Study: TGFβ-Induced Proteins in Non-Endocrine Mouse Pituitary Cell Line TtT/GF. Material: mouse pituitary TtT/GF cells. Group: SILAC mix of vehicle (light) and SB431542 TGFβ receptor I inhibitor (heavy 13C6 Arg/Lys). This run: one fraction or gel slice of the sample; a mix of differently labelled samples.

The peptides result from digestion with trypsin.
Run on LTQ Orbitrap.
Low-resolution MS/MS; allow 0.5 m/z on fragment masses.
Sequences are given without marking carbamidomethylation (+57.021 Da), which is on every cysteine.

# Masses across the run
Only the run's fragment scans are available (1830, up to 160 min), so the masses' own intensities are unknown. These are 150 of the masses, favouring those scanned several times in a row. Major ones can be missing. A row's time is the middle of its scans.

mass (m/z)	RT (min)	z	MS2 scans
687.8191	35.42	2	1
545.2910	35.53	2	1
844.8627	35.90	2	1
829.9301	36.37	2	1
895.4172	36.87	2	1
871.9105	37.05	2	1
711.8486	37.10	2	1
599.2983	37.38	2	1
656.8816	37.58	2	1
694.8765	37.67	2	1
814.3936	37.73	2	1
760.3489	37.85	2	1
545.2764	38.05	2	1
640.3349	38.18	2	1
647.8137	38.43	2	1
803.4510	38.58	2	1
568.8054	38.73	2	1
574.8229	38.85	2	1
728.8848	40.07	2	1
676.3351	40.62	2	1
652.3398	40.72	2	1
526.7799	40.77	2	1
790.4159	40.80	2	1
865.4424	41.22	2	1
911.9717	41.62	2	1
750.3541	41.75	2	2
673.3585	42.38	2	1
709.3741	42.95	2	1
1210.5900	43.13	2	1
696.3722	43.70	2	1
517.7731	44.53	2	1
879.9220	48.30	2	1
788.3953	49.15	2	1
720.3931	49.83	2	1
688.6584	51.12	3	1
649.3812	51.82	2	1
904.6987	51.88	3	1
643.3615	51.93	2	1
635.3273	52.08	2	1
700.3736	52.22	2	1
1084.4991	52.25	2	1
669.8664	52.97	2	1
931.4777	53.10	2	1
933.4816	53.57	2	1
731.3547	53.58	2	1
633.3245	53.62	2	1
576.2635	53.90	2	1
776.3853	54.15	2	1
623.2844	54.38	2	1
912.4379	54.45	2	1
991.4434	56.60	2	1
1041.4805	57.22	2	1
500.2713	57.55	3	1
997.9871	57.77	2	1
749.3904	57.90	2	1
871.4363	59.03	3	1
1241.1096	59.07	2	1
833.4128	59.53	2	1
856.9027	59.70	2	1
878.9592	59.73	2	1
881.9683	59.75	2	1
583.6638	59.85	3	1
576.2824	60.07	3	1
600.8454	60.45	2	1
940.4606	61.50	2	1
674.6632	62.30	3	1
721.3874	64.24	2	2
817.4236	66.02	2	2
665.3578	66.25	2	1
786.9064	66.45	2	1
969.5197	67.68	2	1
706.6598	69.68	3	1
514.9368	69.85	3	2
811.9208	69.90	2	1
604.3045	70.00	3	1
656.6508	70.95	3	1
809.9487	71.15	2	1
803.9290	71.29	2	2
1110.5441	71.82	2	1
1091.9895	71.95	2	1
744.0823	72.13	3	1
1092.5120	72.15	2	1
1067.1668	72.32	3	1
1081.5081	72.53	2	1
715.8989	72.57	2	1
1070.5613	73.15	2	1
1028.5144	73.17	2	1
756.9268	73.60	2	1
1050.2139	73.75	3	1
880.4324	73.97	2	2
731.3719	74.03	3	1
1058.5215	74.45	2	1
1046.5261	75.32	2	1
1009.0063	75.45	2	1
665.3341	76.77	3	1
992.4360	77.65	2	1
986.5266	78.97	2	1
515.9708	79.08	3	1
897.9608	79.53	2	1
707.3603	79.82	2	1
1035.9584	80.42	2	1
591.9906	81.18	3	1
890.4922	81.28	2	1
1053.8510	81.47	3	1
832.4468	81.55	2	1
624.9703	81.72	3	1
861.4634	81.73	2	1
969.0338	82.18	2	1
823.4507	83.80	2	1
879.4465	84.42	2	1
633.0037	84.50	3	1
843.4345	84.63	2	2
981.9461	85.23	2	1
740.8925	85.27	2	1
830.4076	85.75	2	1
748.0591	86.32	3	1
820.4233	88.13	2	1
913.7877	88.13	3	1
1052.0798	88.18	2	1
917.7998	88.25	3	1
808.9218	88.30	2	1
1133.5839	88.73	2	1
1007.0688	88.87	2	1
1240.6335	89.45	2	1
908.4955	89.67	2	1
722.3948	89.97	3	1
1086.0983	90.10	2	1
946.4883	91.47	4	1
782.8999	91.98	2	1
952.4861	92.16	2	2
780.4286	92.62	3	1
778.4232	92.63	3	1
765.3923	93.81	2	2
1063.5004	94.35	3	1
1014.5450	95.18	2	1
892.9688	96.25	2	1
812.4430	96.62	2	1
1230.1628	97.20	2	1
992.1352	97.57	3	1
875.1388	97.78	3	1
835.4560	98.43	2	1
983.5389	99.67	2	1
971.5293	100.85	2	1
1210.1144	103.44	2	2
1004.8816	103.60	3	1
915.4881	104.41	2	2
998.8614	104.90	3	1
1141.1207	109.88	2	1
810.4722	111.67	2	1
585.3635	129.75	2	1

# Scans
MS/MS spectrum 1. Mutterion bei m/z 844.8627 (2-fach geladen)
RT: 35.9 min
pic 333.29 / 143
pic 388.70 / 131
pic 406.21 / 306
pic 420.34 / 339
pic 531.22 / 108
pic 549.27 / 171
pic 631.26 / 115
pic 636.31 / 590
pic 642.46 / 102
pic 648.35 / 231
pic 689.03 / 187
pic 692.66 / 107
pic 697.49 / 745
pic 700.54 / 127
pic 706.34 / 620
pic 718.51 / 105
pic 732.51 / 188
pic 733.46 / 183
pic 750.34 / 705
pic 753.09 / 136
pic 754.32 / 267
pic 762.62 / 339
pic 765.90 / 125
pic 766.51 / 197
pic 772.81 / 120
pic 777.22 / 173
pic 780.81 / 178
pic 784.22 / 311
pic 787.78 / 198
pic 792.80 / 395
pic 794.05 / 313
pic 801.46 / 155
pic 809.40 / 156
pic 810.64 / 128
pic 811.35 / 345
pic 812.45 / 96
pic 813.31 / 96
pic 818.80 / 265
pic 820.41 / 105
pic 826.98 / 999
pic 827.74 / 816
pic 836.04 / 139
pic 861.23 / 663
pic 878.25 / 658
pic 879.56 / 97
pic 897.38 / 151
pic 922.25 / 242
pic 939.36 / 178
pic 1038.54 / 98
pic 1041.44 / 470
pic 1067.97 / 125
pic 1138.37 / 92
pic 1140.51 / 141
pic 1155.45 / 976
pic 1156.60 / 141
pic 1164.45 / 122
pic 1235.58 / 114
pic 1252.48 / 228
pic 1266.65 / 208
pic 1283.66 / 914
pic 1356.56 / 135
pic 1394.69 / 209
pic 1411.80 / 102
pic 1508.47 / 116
Assigned peaks: 333.29 y3, 420.34 y4, 549.27 y5, 636.31 y6, 750.34 y7, 878.25 y8, 1041.44 y9, 1155.45 y10, 1283.66 y11, 642.46 y11++, 706.34 y12++, 787.78 y13++, 406.21 b3, 648.35 b5, 811.35 b6, 939.36 b7, 1140.51 b9, 1356.56 b11, 531.22 y5-H2O, 631.26 b5-NH3, 1252.48 b10-NH3, 836.04 prec-H2O++, 812.45 b6 isotope, 1156.60 y10 isotope
Likeliest peptide: NYQQNYQNSESGEK (very strong)
From: Y-box-binding protein 1 (Ybx1, P62960)

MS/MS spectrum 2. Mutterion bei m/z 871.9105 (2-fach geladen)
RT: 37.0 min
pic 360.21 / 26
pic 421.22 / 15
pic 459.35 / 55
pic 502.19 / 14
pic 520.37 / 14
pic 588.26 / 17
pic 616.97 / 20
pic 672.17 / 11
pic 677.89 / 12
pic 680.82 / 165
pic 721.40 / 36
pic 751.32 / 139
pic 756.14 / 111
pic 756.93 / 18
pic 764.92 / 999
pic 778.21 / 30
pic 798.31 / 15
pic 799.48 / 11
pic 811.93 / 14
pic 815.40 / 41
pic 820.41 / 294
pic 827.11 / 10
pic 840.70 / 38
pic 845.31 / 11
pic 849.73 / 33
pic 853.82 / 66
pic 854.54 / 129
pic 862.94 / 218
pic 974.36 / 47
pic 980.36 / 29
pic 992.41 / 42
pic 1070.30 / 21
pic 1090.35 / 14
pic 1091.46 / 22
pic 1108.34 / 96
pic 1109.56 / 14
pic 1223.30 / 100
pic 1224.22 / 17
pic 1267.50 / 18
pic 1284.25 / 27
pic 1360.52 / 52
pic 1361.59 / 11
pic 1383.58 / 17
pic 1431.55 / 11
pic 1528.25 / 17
Assigned peaks: 360.21 y3, 459.35 y4, 588.26 y5, 751.32 y6, 980.36 y8, 1108.34 y9, 1223.30 y10, 1360.52 y11, 680.82 y11++, 764.92 y13++, 815.40 y14++, 992.41 b9, 1284.25 b11, 1383.58 b12, 1091.46 y9-NH3, 974.36 b9-H2O, 756.14 y13-H2O++ or y13-NH3++, 862.94 prec-H2O++, 1224.22 y10 isotope, 1361.59 y11 isotope
Likeliest peptide: ITPAHDQNDYEVGQR (very strong)
From: Valine--tRNA ligase (Vars1, Q9Z1Q9)

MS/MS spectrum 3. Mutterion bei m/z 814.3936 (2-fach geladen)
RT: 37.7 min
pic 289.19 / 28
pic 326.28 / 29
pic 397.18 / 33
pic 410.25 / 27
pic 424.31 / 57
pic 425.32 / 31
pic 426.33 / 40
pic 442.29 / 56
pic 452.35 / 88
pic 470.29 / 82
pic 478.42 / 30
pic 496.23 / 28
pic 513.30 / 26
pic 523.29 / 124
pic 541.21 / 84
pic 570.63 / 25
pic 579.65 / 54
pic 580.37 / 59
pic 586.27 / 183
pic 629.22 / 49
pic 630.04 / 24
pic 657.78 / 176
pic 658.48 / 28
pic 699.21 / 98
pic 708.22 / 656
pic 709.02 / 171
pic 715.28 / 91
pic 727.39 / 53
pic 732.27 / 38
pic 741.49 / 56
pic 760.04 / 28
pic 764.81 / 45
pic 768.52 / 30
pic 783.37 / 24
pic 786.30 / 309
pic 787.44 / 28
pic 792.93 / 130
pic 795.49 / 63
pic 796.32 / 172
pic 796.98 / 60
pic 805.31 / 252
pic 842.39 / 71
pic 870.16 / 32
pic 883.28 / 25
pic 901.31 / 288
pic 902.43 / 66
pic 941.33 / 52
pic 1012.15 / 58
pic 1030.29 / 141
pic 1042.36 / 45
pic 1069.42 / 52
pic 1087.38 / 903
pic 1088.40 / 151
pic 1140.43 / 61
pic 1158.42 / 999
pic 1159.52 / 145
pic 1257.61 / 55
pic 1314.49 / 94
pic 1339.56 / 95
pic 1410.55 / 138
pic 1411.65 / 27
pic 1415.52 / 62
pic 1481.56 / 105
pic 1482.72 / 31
Assigned peaks: 289.19 y3, 426.33 y4, 586.27 y5, 715.28 y6, 786.30 y7, 901.31 y8, 1030.29 y9, 1087.38 y10, 1158.42 y11, 579.65 y11++, 1257.61 y12, 629.22 y12++, 1314.49 y13, 657.78 y13++, 1415.52 y14, 708.22 y14++, 764.81 y15++, 470.29 b5, 541.21 b6, 727.39 b8, 842.39 b9, 1042.36 b11, 1339.56 b13, 1410.55 b14, 1481.56 b15, 883.28 y8-H2O, 1069.42 y10-H2O, 1140.43 y11-H2O, 452.35 b5-H2O, 523.29 b6-H2O, 580.37 b7-H2O, 442.29 a5, 513.30 a6, 805.31 prec-H2O++, 787.44 y7 isotope, 902.43 y8 isotope, 1088.40 y10 isotope, 1159.52 y11 isotope, 1411.65 b14 isotope, 1482.72 b15 isotope
Likeliest peptide: VLTGVAGEDAECHAAK (very strong)
From: Importin-7 (Ipo7, Q9EPL8)

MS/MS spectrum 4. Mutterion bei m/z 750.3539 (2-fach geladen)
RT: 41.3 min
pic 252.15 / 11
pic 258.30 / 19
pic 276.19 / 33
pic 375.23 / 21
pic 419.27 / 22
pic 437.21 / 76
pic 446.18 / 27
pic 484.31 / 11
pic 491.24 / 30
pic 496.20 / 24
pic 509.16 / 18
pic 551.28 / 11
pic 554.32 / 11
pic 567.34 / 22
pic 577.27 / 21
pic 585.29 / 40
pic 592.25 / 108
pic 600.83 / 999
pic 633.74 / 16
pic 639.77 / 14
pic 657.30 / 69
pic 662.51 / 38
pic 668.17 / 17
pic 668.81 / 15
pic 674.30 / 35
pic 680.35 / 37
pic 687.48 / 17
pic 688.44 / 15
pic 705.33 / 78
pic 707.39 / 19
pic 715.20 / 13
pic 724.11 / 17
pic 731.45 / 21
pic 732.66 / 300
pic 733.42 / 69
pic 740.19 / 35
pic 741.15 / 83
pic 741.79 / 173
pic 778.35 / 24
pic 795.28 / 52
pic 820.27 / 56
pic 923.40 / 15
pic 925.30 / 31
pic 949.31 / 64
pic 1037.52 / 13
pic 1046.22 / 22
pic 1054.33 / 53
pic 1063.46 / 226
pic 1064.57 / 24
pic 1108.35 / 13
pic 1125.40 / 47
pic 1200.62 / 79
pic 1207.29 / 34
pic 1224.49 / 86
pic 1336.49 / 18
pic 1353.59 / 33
Assigned peaks: 276.19 y2, 375.23 y3, 446.18 y4, 577.27 y5, 705.33 y6, 820.27 y7, 949.31 y8, 1063.46 y9, 1200.62 y10, 600.83 y10++, 657.30 y11++, 437.21 b3, 551.28 b4, 680.35 b5, 795.28 b6, 923.40 b7, 1054.33 b8, 1125.40 b9, 1224.49 b10, 1353.59 b11, 419.27 b3-H2O, 778.35 b6-NH3, 1336.49 b11-NH3, 592.25 y10-H2O++ or y10-NH3++, 741.15 prec-H2O++, 1064.57 y9 isotope
Likeliest peptide: WLHNEDQMAVEK (very strong)
From: Transaldolase (Taldo1, Q93092)

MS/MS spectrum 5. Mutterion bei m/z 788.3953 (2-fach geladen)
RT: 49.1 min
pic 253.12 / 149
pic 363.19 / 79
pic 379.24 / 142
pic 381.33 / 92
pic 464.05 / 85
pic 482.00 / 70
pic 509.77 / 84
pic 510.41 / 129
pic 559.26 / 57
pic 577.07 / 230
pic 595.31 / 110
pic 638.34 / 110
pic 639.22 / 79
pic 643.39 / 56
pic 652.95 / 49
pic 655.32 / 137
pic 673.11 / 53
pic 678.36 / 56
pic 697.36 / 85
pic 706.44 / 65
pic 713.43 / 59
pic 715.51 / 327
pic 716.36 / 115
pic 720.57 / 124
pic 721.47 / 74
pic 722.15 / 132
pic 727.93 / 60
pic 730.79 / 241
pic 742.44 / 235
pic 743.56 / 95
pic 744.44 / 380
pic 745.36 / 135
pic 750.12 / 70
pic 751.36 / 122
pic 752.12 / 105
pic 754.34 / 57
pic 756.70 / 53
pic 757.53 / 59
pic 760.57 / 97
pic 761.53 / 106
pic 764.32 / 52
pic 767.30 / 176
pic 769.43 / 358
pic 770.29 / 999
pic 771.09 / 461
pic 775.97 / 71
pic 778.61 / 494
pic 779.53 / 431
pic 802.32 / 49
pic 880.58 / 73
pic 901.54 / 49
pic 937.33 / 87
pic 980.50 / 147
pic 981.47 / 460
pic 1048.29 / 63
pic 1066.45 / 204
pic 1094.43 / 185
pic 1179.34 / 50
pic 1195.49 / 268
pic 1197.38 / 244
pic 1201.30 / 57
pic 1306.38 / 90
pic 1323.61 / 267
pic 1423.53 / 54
Assigned peaks: 379.24 y3, 510.41 y4, 767.30 y6, 880.58 y7, 981.47 y8, 1094.43 y9, 1195.49 y10, 1323.61 y11, 730.79 y12++, 253.12 b2, 381.33 b3, 482.00 b4, 595.31 b5, 937.33 b8, 1066.45 b9, 1197.38 b10, 1423.53 b12, 363.19 b3-H2O, 464.05 b4-H2O, 577.07 b5-H2O, 678.36 b6-H2O, 1048.29 b9-H2O, 1179.34 b10-H2O
Likeliest peptide: DHQTITIQEMPEK(+6.02) (very strong)
From: DNA replication licensing factor MCM3 (Mcm3, P25206)

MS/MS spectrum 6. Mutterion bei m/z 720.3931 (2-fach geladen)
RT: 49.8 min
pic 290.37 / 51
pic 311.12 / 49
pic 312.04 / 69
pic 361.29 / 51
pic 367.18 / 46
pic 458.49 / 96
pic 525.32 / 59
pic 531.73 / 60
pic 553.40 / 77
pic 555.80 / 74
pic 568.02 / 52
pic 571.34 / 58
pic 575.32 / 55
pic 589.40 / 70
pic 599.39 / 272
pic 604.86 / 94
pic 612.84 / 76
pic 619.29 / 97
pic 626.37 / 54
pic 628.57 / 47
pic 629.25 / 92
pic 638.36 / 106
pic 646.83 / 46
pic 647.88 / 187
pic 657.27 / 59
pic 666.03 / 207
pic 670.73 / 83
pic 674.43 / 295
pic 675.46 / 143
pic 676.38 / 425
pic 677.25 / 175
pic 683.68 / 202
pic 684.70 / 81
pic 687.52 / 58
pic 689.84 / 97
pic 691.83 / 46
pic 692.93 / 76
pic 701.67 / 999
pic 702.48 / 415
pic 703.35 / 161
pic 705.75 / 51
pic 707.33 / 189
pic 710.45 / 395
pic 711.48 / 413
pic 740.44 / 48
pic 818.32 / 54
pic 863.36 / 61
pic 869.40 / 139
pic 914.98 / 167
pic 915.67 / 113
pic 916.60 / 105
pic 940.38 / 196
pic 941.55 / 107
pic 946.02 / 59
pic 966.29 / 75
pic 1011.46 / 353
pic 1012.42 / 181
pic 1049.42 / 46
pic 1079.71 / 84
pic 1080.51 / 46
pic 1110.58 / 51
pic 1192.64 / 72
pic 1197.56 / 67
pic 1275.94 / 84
Assigned peaks: 361.29 y3, 740.44 y6, 869.40 y7, 940.38 y8, 1011.46 y9, 1110.58 y10, 555.80 y10++, 1197.56 y11, 599.39 y11++, 571.34 b6, 966.29 b9, 1079.71 b10, 1192.64 b11, 312.04 b3-H2O, 553.40 b6-H2O, 711.48 prec-H2O++, 941.55 y8 isotope, 1012.42 y9 isotope, 1080.51 b10 isotope
Likeliest peptide: LESVAAEHEILTK (very strong)
From: Protein CIP2A (Cip2a, Q8BWY9)

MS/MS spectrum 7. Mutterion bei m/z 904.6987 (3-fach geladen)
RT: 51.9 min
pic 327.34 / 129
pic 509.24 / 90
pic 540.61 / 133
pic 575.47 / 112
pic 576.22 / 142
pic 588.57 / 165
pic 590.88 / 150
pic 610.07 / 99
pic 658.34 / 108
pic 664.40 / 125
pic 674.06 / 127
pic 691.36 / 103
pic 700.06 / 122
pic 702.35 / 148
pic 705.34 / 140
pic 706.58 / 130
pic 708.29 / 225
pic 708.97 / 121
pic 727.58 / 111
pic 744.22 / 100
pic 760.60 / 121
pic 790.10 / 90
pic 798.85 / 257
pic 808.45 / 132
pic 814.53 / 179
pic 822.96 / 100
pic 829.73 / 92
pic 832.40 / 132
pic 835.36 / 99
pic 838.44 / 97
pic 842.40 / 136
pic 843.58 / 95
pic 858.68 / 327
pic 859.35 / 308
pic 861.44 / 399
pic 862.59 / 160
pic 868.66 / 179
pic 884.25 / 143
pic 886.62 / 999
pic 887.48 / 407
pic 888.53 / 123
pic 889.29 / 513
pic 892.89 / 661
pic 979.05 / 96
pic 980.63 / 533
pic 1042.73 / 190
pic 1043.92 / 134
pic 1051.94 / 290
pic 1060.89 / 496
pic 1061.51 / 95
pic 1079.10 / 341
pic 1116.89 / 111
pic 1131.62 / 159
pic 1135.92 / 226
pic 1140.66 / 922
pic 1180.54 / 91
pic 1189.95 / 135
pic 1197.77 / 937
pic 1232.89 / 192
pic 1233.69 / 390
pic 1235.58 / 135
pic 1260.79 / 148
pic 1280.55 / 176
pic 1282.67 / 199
Assigned peaks: 705.34 y5, 842.40 y6, 708.29 y11++, 744.22 y12++, 858.68 y14++, 980.63 y16++, 1060.89 y17++, 1140.66 y18++, 1232.89 y20++, 886.62 b15++, 1180.54 y9-NH3, 576.22 b5-NH3, 798.85 y19+++ or y13-H2O++, 1197.77 y19++ or y9, 843.58 y6 isotope
Likeliest peptide: CSANCCEDTQASMQQVHQCIER (very strong)
From: Protein FAM136A (Fam136a, Q9CR98)

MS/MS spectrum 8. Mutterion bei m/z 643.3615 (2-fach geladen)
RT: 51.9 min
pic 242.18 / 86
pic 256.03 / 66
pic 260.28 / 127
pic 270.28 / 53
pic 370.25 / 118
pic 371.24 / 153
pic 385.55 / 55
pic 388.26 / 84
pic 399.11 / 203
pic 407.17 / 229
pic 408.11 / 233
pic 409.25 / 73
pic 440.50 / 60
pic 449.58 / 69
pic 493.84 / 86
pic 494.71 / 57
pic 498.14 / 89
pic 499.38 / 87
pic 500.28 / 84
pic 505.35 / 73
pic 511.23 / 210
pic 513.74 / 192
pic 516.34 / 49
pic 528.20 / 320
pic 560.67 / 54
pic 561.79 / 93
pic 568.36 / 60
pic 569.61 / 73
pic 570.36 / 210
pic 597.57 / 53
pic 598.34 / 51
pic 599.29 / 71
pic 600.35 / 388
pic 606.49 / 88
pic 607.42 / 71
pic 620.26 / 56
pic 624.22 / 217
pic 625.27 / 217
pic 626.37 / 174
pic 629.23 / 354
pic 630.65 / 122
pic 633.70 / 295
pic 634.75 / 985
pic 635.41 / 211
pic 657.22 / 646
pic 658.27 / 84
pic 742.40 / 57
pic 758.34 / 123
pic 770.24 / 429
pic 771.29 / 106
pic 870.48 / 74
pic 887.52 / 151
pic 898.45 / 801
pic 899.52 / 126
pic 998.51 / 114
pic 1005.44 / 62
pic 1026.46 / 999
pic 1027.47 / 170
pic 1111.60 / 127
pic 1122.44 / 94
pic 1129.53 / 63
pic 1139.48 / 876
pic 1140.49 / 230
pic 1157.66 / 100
Assigned peaks: 260.28 y2, 388.26 y3, 516.34 y4, 629.23 y5, 758.34 y6, 887.52 y7, 1129.53 y9, 270.28 b2, 399.11 b3, 528.20 b4, 657.22 b5, 770.24 b6, 898.45 b7, 1026.46 b8, 513.74 b8++, 1139.48 b9, 570.36 b9++, 370.25 y3-H2O, 498.14 y4-H2O, 511.23 b4-NH3, 1122.44 b9-NH3, 742.40 a6, 242.18 a2 or y2-H2O, 371.24 a3 or y3-NH3, 998.51 y8-H2O or a8, 1111.60 y9-H2O or a9, 634.75 prec-H2O++, 658.27 b5 isotope, 771.29 b6 isotope, 899.52 b7 isotope, 1027.47 b8 isotope, 1140.49 b9 isotope
Likeliest peptide: RLEEELQQLK (very strong)
From: Cytoskeleton-associated protein 4 (Ckap4, Q8BMK4)

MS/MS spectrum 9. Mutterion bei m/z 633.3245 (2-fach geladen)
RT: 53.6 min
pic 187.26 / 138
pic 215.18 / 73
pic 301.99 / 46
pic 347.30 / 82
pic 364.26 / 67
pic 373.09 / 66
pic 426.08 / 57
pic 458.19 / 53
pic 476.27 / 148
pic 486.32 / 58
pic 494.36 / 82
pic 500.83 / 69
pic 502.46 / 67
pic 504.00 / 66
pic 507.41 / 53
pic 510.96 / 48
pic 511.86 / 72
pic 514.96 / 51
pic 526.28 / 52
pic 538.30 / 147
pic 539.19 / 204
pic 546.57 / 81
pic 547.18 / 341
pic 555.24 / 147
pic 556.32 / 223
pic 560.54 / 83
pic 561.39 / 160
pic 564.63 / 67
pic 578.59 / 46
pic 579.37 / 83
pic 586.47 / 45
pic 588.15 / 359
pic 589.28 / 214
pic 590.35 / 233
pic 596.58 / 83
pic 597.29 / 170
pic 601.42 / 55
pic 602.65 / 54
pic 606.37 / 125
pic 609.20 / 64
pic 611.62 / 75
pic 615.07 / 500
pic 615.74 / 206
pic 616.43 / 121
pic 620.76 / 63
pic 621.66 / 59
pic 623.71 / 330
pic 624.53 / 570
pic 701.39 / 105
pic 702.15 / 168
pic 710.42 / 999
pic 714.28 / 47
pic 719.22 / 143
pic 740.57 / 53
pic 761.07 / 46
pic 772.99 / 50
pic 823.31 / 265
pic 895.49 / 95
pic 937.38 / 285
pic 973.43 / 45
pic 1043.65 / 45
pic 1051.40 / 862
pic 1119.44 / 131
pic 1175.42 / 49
Assigned peaks: 476.27 y4, 547.18 y5, 710.42 y6, 823.31 y7, 937.38 y8, 1051.40 y9, 526.28 y9++, 215.18 b2, 556.32 b5, 719.22 b6, 1119.44 b10, 458.19 y4-H2O, 426.08 b4-NH3, 538.30 b5-H2O, 539.19 b5-NH3, 973.43 b9-NH3, 624.53 prec-H2O++
Likeliest peptide: TLNNLYAEAEK (very strong)
From: Golgin subfamily A member 7 (Golga7, Q91W53)

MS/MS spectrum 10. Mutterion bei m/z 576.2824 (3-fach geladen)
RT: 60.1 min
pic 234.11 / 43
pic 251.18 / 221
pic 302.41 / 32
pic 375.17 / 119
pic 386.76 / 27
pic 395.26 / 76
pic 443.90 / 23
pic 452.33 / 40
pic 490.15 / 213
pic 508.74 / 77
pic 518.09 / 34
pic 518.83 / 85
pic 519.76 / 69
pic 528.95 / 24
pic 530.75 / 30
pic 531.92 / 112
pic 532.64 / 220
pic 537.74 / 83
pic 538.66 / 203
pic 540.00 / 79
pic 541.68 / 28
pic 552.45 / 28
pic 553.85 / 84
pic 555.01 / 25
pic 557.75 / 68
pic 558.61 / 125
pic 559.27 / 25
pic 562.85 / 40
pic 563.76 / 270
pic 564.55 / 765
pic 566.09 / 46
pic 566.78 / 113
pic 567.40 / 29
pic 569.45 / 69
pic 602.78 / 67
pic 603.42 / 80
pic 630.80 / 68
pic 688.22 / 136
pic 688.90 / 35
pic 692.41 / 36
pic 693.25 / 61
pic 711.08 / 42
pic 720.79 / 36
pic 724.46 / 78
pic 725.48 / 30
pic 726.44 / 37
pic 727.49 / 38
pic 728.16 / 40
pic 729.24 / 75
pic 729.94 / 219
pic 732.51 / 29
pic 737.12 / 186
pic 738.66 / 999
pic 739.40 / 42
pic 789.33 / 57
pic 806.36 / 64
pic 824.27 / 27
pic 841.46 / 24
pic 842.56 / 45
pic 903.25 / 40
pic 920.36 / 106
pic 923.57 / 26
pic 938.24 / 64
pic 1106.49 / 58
Assigned peaks: 375.17 y3, 490.15 y4, 603.42 y5, 789.33 y6, 452.33 y7++, 508.74 y8++, 630.80 y10++, 688.22 y11++, 738.66 y12++, 538.66 y13+++, 251.18 b2, 824.27 b7, 562.85 b9++, 564.55 y9-H2O++, 729.94 y12-H2O++, 693.25 b6-H2O, 920.36 b8-H2O, 1106.49 b9-H2O, 553.85 b9-H2O++
Likeliest peptide: LHTDDELNWLDHGR(+6.02) (very strong)
From: Talin-1 (Tln1, P26039)

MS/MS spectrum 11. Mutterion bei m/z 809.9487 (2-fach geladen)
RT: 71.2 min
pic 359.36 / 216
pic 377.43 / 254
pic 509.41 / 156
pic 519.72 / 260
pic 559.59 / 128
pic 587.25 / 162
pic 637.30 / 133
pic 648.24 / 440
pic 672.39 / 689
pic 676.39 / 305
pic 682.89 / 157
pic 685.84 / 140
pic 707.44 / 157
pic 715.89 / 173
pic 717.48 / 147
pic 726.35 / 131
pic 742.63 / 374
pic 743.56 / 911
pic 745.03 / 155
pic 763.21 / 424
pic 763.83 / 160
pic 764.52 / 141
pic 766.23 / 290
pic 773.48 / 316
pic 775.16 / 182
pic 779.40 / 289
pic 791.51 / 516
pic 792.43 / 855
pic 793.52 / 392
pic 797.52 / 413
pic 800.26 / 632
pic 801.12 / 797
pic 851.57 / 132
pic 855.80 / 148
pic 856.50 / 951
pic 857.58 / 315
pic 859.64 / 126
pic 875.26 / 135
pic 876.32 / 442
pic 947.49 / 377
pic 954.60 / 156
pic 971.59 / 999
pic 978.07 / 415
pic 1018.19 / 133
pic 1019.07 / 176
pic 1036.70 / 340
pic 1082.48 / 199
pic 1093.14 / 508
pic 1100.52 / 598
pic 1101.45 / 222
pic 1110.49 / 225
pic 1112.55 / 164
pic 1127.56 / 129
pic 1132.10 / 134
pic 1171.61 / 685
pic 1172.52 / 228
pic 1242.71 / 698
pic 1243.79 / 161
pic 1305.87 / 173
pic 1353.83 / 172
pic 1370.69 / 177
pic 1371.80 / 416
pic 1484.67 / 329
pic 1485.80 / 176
Assigned peaks: 509.41 y4, 672.39 y5, 743.56 y6, 856.50 y7, 971.59 y8, 1100.52 y9, 1171.61 y10, 1242.71 y11, 1371.80 y12, 1484.67 y13, 377.43 b3, 648.24 b6, 763.21 b7, 876.32 b8, 947.49 b9, 1110.49 b10, 676.39 b12++, 726.35 y6-NH3, 954.60 y8-NH3, 359.36 b3-H2O, 1082.48 y9-H2O or a10, 801.12 prec-H2O++, 857.58 y7 isotope, 1101.45 y9 isotope, 1172.52 y10 isotope, 1243.79 y11 isotope, 1485.80 y13 isotope
Likeliest peptide: K(+6.02)LEAAEDIAYQLSR(+6.02) (very strong)
From: Prohibitin 1 (Phb1, P67778)

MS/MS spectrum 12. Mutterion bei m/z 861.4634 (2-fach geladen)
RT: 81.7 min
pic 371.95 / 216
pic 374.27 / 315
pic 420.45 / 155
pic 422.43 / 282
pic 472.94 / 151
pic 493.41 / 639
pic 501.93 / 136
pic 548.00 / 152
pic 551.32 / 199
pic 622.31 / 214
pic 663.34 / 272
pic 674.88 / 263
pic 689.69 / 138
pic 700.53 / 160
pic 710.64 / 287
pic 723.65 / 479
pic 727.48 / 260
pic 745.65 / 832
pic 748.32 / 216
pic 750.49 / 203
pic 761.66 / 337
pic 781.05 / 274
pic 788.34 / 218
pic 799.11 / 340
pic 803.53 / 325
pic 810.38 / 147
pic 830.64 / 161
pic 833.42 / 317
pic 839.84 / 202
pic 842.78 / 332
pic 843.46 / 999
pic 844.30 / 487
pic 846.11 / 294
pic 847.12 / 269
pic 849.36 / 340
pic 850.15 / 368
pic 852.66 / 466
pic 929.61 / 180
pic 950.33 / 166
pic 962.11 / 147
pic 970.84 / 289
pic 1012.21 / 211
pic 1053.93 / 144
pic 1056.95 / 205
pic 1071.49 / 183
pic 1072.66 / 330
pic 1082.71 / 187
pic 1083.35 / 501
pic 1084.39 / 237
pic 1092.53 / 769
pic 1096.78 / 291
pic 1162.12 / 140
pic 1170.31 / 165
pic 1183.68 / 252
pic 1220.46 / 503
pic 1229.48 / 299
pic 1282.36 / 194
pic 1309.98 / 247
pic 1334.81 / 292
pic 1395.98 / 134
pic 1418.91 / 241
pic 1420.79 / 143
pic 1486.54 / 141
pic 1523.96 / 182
Assigned peaks: 422.43 y3, 493.41 y4, 622.31 y5, 750.49 y6, 849.36 y7, 1092.53 y9, 1220.46 y10, 1420.79 y12, 1229.48 b11, 852.66 prec-H2O++
Likeliest peptide: TLSTVQNEVQEALQR(+6.02) (very strong)
From: Nucleoprotein TPR (Tpr, F6ZDS4)

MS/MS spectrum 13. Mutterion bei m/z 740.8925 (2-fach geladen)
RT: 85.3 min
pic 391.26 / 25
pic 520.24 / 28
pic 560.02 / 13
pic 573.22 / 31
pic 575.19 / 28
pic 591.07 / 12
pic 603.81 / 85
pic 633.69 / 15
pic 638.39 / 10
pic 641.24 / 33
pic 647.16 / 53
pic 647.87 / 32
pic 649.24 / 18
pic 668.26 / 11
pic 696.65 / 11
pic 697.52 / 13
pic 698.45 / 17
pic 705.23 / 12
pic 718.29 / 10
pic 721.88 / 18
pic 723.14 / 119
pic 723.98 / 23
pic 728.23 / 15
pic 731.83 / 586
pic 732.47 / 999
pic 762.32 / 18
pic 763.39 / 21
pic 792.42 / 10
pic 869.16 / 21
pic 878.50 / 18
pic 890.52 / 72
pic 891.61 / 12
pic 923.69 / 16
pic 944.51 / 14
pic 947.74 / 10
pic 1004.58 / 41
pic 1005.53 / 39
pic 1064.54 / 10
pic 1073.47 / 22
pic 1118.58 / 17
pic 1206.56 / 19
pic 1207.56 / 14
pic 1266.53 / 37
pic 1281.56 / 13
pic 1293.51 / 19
Assigned peaks: 391.26 y3, 520.24 y4, 890.52 y7, 641.24 y10++, 573.22 b5-H2O, 1073.47 b9-NH3, 731.83 prec-H2O++, 891.61 y7 isotope
Likeliest peptide: QAYIDKLEELMK (very strong)
From: Heat shock protein 105 kDa (Hsph1, Q61699)

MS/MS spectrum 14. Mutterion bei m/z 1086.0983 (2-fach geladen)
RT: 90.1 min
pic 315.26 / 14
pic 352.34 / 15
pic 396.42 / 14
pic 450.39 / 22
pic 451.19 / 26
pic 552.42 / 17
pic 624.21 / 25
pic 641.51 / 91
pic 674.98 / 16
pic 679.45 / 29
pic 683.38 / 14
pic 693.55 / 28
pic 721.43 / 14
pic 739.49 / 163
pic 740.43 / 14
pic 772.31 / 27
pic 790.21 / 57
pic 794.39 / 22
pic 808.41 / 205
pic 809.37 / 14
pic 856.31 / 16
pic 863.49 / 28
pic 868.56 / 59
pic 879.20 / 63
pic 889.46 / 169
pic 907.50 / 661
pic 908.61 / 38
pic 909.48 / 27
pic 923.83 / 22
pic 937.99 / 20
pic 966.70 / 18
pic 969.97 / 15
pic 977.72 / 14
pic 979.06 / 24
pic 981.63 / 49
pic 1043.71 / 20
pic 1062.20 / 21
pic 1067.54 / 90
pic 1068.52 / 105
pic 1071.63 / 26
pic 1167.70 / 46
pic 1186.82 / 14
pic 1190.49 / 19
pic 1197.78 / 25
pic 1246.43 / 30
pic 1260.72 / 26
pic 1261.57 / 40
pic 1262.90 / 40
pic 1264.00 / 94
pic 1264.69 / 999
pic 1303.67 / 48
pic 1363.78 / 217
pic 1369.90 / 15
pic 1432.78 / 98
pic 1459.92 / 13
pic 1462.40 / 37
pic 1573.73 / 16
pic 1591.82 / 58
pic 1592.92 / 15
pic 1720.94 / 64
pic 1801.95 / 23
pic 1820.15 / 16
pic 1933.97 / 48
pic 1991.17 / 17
Assigned peaks: 739.49 y7, 868.56 y8, 981.63 y9, 1167.70 y11, 1264.69 y12, 1363.78 y13, 1591.82 y15, 1720.94 y16, 979.06 y18++, 451.19 b4, 808.41 b7, 907.50 b8, 1303.67 b12, 1432.78 b13, 1933.97 b18, 721.43 y7-H2O, 1801.95 y17-H2O, 889.46 b8-H2O, 740.43 y7 isotope, 809.37 b7 isotope, 908.61 b8 isotope, 1592.92 y15 isotope
Likeliest peptide: TLHVEEVVPSVIEPSFGLGR(+6.02) (very strong)
From: Glycine--tRNA ligase (Gars1, Q9CZD3)

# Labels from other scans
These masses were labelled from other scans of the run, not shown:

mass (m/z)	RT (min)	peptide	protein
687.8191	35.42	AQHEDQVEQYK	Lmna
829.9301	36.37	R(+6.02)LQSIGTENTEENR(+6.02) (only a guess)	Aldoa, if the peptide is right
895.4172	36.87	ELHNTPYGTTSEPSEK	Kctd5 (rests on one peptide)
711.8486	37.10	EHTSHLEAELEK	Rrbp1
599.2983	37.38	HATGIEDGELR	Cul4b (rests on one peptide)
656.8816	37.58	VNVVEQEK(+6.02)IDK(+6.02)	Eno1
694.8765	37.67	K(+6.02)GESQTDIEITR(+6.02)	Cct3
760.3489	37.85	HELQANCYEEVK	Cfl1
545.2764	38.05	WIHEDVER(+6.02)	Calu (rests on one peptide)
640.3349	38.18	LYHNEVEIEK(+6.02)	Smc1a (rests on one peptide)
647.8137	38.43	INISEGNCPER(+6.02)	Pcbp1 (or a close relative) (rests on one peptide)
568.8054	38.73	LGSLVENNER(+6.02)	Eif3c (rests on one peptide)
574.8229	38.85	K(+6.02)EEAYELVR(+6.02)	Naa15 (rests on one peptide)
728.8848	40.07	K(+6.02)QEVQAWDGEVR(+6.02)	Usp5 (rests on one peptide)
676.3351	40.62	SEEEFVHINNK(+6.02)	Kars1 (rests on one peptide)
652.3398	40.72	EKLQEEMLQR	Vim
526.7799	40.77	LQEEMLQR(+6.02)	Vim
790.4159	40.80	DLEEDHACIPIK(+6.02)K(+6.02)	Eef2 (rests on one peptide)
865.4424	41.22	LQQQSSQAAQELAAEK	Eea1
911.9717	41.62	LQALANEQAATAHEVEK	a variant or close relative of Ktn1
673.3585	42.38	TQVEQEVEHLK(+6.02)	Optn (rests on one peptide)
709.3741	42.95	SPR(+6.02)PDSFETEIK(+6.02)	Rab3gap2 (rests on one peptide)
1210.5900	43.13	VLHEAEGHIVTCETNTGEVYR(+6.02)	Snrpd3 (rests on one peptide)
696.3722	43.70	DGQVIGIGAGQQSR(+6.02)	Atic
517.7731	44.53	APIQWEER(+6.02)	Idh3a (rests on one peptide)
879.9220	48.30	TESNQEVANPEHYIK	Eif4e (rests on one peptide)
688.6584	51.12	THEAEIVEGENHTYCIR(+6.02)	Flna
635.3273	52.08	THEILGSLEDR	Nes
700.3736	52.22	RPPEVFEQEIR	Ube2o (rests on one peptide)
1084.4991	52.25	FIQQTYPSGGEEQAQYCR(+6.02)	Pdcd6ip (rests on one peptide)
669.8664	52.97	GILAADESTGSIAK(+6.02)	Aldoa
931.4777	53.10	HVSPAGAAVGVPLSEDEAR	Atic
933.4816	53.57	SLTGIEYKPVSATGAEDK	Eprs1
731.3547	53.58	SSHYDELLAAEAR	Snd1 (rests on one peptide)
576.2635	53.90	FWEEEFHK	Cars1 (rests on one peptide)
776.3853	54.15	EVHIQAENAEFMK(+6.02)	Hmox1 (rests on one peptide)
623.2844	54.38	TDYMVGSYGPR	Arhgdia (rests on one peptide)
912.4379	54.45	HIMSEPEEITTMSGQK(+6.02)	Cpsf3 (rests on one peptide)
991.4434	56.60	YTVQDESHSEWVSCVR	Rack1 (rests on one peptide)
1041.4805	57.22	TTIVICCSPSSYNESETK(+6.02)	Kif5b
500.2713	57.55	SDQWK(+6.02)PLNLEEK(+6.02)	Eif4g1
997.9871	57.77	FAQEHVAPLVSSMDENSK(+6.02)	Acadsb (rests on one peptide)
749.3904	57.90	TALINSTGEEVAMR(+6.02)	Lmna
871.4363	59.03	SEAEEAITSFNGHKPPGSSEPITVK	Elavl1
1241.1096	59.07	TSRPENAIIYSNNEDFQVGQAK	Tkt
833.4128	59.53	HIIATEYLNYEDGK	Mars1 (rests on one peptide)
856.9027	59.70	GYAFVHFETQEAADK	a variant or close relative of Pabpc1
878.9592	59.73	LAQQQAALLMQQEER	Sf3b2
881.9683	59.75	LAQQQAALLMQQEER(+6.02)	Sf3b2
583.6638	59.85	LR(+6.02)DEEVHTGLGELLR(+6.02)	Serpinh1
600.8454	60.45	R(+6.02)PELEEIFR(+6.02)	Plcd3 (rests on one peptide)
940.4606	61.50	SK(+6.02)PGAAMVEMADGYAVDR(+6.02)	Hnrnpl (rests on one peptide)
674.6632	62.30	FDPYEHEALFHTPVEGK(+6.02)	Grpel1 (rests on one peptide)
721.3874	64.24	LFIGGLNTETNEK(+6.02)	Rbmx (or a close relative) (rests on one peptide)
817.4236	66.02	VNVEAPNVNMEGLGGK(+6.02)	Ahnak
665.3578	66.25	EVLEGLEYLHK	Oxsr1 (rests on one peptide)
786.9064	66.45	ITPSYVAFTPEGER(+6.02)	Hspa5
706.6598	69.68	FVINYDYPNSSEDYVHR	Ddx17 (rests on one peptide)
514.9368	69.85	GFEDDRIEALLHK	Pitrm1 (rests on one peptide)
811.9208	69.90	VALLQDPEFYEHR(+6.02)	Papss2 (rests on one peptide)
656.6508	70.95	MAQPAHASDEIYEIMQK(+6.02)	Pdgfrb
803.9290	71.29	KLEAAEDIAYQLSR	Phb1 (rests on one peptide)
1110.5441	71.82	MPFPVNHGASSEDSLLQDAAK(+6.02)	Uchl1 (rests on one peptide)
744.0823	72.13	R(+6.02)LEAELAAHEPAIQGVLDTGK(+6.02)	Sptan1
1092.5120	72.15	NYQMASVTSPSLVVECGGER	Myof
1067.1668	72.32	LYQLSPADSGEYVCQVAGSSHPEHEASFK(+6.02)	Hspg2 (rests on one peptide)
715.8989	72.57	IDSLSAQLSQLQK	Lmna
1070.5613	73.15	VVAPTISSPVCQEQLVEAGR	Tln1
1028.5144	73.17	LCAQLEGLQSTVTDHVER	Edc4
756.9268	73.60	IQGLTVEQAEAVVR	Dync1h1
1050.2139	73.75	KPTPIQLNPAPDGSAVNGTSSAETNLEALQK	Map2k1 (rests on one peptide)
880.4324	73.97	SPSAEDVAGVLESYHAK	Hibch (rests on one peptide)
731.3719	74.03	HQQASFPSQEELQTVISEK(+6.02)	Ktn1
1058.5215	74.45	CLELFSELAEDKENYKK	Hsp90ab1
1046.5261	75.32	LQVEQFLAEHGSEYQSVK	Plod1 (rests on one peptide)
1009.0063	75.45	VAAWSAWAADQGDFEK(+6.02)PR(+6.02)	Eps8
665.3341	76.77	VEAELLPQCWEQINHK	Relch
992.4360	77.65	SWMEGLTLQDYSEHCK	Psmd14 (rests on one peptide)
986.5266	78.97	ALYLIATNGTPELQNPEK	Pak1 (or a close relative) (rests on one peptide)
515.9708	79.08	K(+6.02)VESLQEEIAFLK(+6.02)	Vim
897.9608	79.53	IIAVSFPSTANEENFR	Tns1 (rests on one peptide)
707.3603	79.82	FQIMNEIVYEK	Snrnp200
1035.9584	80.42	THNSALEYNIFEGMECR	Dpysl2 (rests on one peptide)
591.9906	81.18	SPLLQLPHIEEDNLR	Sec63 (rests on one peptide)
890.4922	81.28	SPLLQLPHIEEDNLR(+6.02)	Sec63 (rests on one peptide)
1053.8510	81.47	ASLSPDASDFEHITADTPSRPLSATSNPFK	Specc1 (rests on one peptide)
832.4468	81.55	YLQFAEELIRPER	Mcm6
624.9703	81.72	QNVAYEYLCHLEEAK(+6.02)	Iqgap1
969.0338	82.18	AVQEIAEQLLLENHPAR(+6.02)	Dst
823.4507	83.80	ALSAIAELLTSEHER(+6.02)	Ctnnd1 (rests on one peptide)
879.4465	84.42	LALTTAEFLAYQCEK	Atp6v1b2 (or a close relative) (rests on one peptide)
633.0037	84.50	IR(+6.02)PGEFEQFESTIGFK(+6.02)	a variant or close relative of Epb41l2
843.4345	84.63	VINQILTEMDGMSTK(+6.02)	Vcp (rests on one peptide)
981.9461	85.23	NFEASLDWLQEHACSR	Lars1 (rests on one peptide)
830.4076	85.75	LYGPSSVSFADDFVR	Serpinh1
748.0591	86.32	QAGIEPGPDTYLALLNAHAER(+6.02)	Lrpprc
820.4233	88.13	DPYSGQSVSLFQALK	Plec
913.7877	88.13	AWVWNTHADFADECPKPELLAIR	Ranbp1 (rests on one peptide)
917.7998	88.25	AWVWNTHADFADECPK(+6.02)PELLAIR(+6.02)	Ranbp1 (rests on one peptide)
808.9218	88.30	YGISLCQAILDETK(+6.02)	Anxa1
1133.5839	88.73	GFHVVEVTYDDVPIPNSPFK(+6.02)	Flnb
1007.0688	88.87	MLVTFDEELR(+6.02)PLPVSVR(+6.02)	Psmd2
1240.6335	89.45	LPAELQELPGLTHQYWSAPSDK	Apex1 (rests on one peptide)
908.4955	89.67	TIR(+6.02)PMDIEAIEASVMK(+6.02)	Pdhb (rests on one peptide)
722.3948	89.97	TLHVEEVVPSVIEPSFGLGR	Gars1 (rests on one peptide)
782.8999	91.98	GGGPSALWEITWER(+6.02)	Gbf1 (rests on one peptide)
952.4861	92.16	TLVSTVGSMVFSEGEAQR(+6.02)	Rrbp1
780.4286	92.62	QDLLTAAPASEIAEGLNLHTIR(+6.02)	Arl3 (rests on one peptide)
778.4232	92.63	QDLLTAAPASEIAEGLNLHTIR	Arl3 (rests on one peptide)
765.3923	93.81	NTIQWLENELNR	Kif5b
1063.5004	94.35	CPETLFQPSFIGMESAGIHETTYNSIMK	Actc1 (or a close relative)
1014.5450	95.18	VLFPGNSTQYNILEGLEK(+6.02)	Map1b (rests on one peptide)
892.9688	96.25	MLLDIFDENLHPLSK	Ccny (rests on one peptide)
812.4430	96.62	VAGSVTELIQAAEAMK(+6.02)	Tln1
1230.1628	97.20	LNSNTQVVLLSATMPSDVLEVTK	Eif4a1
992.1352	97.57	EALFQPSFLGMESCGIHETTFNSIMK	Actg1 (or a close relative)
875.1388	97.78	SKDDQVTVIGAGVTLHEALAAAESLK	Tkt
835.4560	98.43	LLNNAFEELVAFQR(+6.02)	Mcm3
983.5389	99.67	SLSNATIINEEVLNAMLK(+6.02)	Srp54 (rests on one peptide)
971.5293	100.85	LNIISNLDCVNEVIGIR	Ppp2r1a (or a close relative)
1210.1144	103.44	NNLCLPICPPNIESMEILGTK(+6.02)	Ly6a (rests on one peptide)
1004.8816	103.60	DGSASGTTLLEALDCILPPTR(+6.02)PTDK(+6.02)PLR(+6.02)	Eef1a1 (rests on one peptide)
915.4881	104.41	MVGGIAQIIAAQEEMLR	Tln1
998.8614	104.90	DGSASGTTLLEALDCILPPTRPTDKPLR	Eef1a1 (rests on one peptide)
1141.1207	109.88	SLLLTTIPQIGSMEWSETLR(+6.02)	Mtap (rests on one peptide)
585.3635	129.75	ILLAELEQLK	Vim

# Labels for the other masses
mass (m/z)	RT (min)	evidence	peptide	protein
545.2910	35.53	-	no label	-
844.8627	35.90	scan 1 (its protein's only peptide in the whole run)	NYQQNYQNSESGEK	Ybx1 (rests on one peptide)
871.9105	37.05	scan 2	ITPAHDQNDYEVGQR	Vars1
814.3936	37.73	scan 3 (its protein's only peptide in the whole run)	VLTGVAGEDAECHAAK	Ipo7 (rests on one peptide)
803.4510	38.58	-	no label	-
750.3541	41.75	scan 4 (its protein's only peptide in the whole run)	WLHNEDQMAVEK	Taldo1 (rests on one peptide)
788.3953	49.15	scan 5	DHQTITIQEMPEK(+6.02)	Mcm3
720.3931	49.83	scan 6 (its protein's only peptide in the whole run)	LESVAAEHEILTK	Cip2a (rests on one peptide)
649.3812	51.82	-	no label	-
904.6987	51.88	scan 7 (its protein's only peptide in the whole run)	CSANCCEDTQASMQQVHQCIER	Fam136a (rests on one peptide)
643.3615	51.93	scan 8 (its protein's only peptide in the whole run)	RLEEELQQLK	Ckap4 (rests on one peptide)
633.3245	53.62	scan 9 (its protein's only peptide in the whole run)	TLNNLYAEAEK	Golga7 (rests on one peptide)
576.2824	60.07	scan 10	LHTDDELNWLDHGR(+6.02)	Tln1
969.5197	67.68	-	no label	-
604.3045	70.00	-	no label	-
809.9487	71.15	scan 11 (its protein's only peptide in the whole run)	K(+6.02)LEAAEDIAYQLSR(+6.02)	Phb1 (rests on one peptide)
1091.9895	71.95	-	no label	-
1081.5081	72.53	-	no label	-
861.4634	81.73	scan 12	TLSTVQNEVQEALQR(+6.02)	Tpr
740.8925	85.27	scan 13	QAYIDKLEELMK	Hsph1
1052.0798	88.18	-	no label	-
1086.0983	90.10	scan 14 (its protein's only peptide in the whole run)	TLHVEEVVPSVIEPSFGLGR(+6.02)	Gars1 (rests on one peptide)
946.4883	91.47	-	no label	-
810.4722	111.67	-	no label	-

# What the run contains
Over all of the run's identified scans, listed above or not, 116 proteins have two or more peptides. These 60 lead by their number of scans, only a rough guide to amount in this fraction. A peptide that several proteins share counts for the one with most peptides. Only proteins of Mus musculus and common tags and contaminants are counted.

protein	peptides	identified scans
Actin, cytoplasmic 2 (Actg1, P63260) (or a close relative)	5	205
Vimentin (Vim, P20152)	8	77
Alpha-enolase (Eno1, P17182)	4	57
Plectin (Plec, Q9QXS1)	11	21
Heat shock protein HSP 90-beta (Hsp90ab1, P11499)	6	20
Tubulin alpha-1A chain (Tuba1a, P68369) (or a close relative)	3	18
Talin-1 (Tln1, P26039)	8	17
Filamin-A (Flna, Q8BTM8)	7	15
Filamin-B (Flnb, Q80X90)	7	10
Fibronectin (Fn1, P11276)	6	10
Serpin H1 (Serpinh1, P19324)	5	10
Myosin-9 (Myh9, Q8VDD5)	5	9
Kinectin (Ktn1, Q61595)	4	9
Bifunctional glutamate/proline--tRNA ligase (Eprs1, Q8CGC7)	5	8
Endoplasmin (Hsp90b1, P08113)	4	8
Spectrin alpha chain, non-erythrocytic 1 (Sptan1, P16546)	6	7
Cytoplasmic dynein 1 heavy chain 1 (Dync1h1, Q9JHU4)	5	7
Spectrin beta chain, non-erythrocytic 1 (Sptbn1, Q62261)	4	7
Heat shock protein HSP 90-alpha (Hsp90aa1, P07901)	3	7
Cofilin-1 (Cfl1, P18760)	3	7
Heat shock protein 105 kDa (Hsph1, Q61699)	3	7
Mitochondrial import receptor subunit TOM70 (Tomm70, Q9CZW5)	3	7
Ribosome-binding protein 1 (Rrbp1, Q99PL5)	3	7
Small ribosomal subunit protein uS8 (Rps15a, P62245)	2	7
Nucleoside diphosphate kinase B (Nme2, Q01768)	2	7
Transketolase (Tkt, P40142)	3	6
26S proteasome non-ATPase regulatory subunit 2 (Psmd2, Q8VDM4)	3	6
Bifunctional purine biosynthesis protein ATIC (Atic, Q9CWJ9)	3	6
Glucose-6-phosphate isomerase (Gpi, P06745)	3	6
Eukaryotic initiation factor 4A-I (Eif4a1, P60843)	2	6
Eukaryotic translation initiation factor 4 gamma 1 (Eif4g1, Q6NZJ6)	2	6
AP-2 complex subunit beta (Ap2b1, Q9DBG3)	2	6
Band 4.1-like protein 2 (Epb41l2, O70318)	4	5
AHNAK nucleoprotein (Ahnak, E9Q616)	4	5
Prelamin-A/C (Lmna, P48678)	3	5
Coatomer subunit gamma-1 (Copg1, Q9QZE5)	3	5
2-oxoglutarate dehydrogenase complex component E1 (Ogdh, Q60597)	3	5
Splicing factor 3B subunit 2 (Sf3b2, Q3UJB0)	3	5
Annexin A1 (Anxa1, P10107)	3	5
Endoplasmic reticulum chaperone BiP (Hspa5, P20029)	3	5
ATP-dependent RNA helicase DDX3X (Ddx3x, Q62167) (or a close relative)	3	5
Actin, alpha cardiac muscle 1 (Actc1, P68033) (or a close relative)	3	5
T-complex protein 1 subunit beta (Cct2, P80314)	2	5
Kinesin-1 heavy chain (Kif5b, Q61768)	2	5
Adenosine kinase (Adk, P55264)	2	5
Heat shock 70 kDa protein 4 (Hspa4, Q61316)	2	5
60 kDa heat shock protein, mitochondrial (Hspd1, P63038)	4	4
Phosphoglycerate kinase 1 (Pgk1, P09411)	3	4
Polyadenylate-binding protein 1 (Pabpc1, P29341)	3	4
Leucine-rich PPR motif-containing protein, mitochondrial (Lrpprc, Q6PB66)	3	4
Annexin A8 (Anxa8, O35640)	3	4
Delta-1-pyrroline-5-carboxylate synthase (Aldh18a1, Q9Z110)	3	4
Importin-5 (Ipo5, Q8BKC5)	2	4
T-complex protein 1 subunit gamma (Cct3, P80318)	2	4
Creatine kinase B-type (Ckb, Q04447)	2	4
Platelet-derived growth factor receptor beta (Pdgfrb, P05622)	2	4
Serine/threonine-protein phosphatase 2A 65 kDa regulatory subunit A alpha isoform (Ppp2r1a, Q76MZ3)	2	4
Ras GTPase-activating-like protein IQGAP1 (Iqgap1, Q9JKF1)	2	4
Nestin (Nes, Q6P5H2)	2	4
Succinate dehydrogenase [ubiquinone] flavoprotein subunit, mitochondrial (Sdha, Q8K2B3)	2	4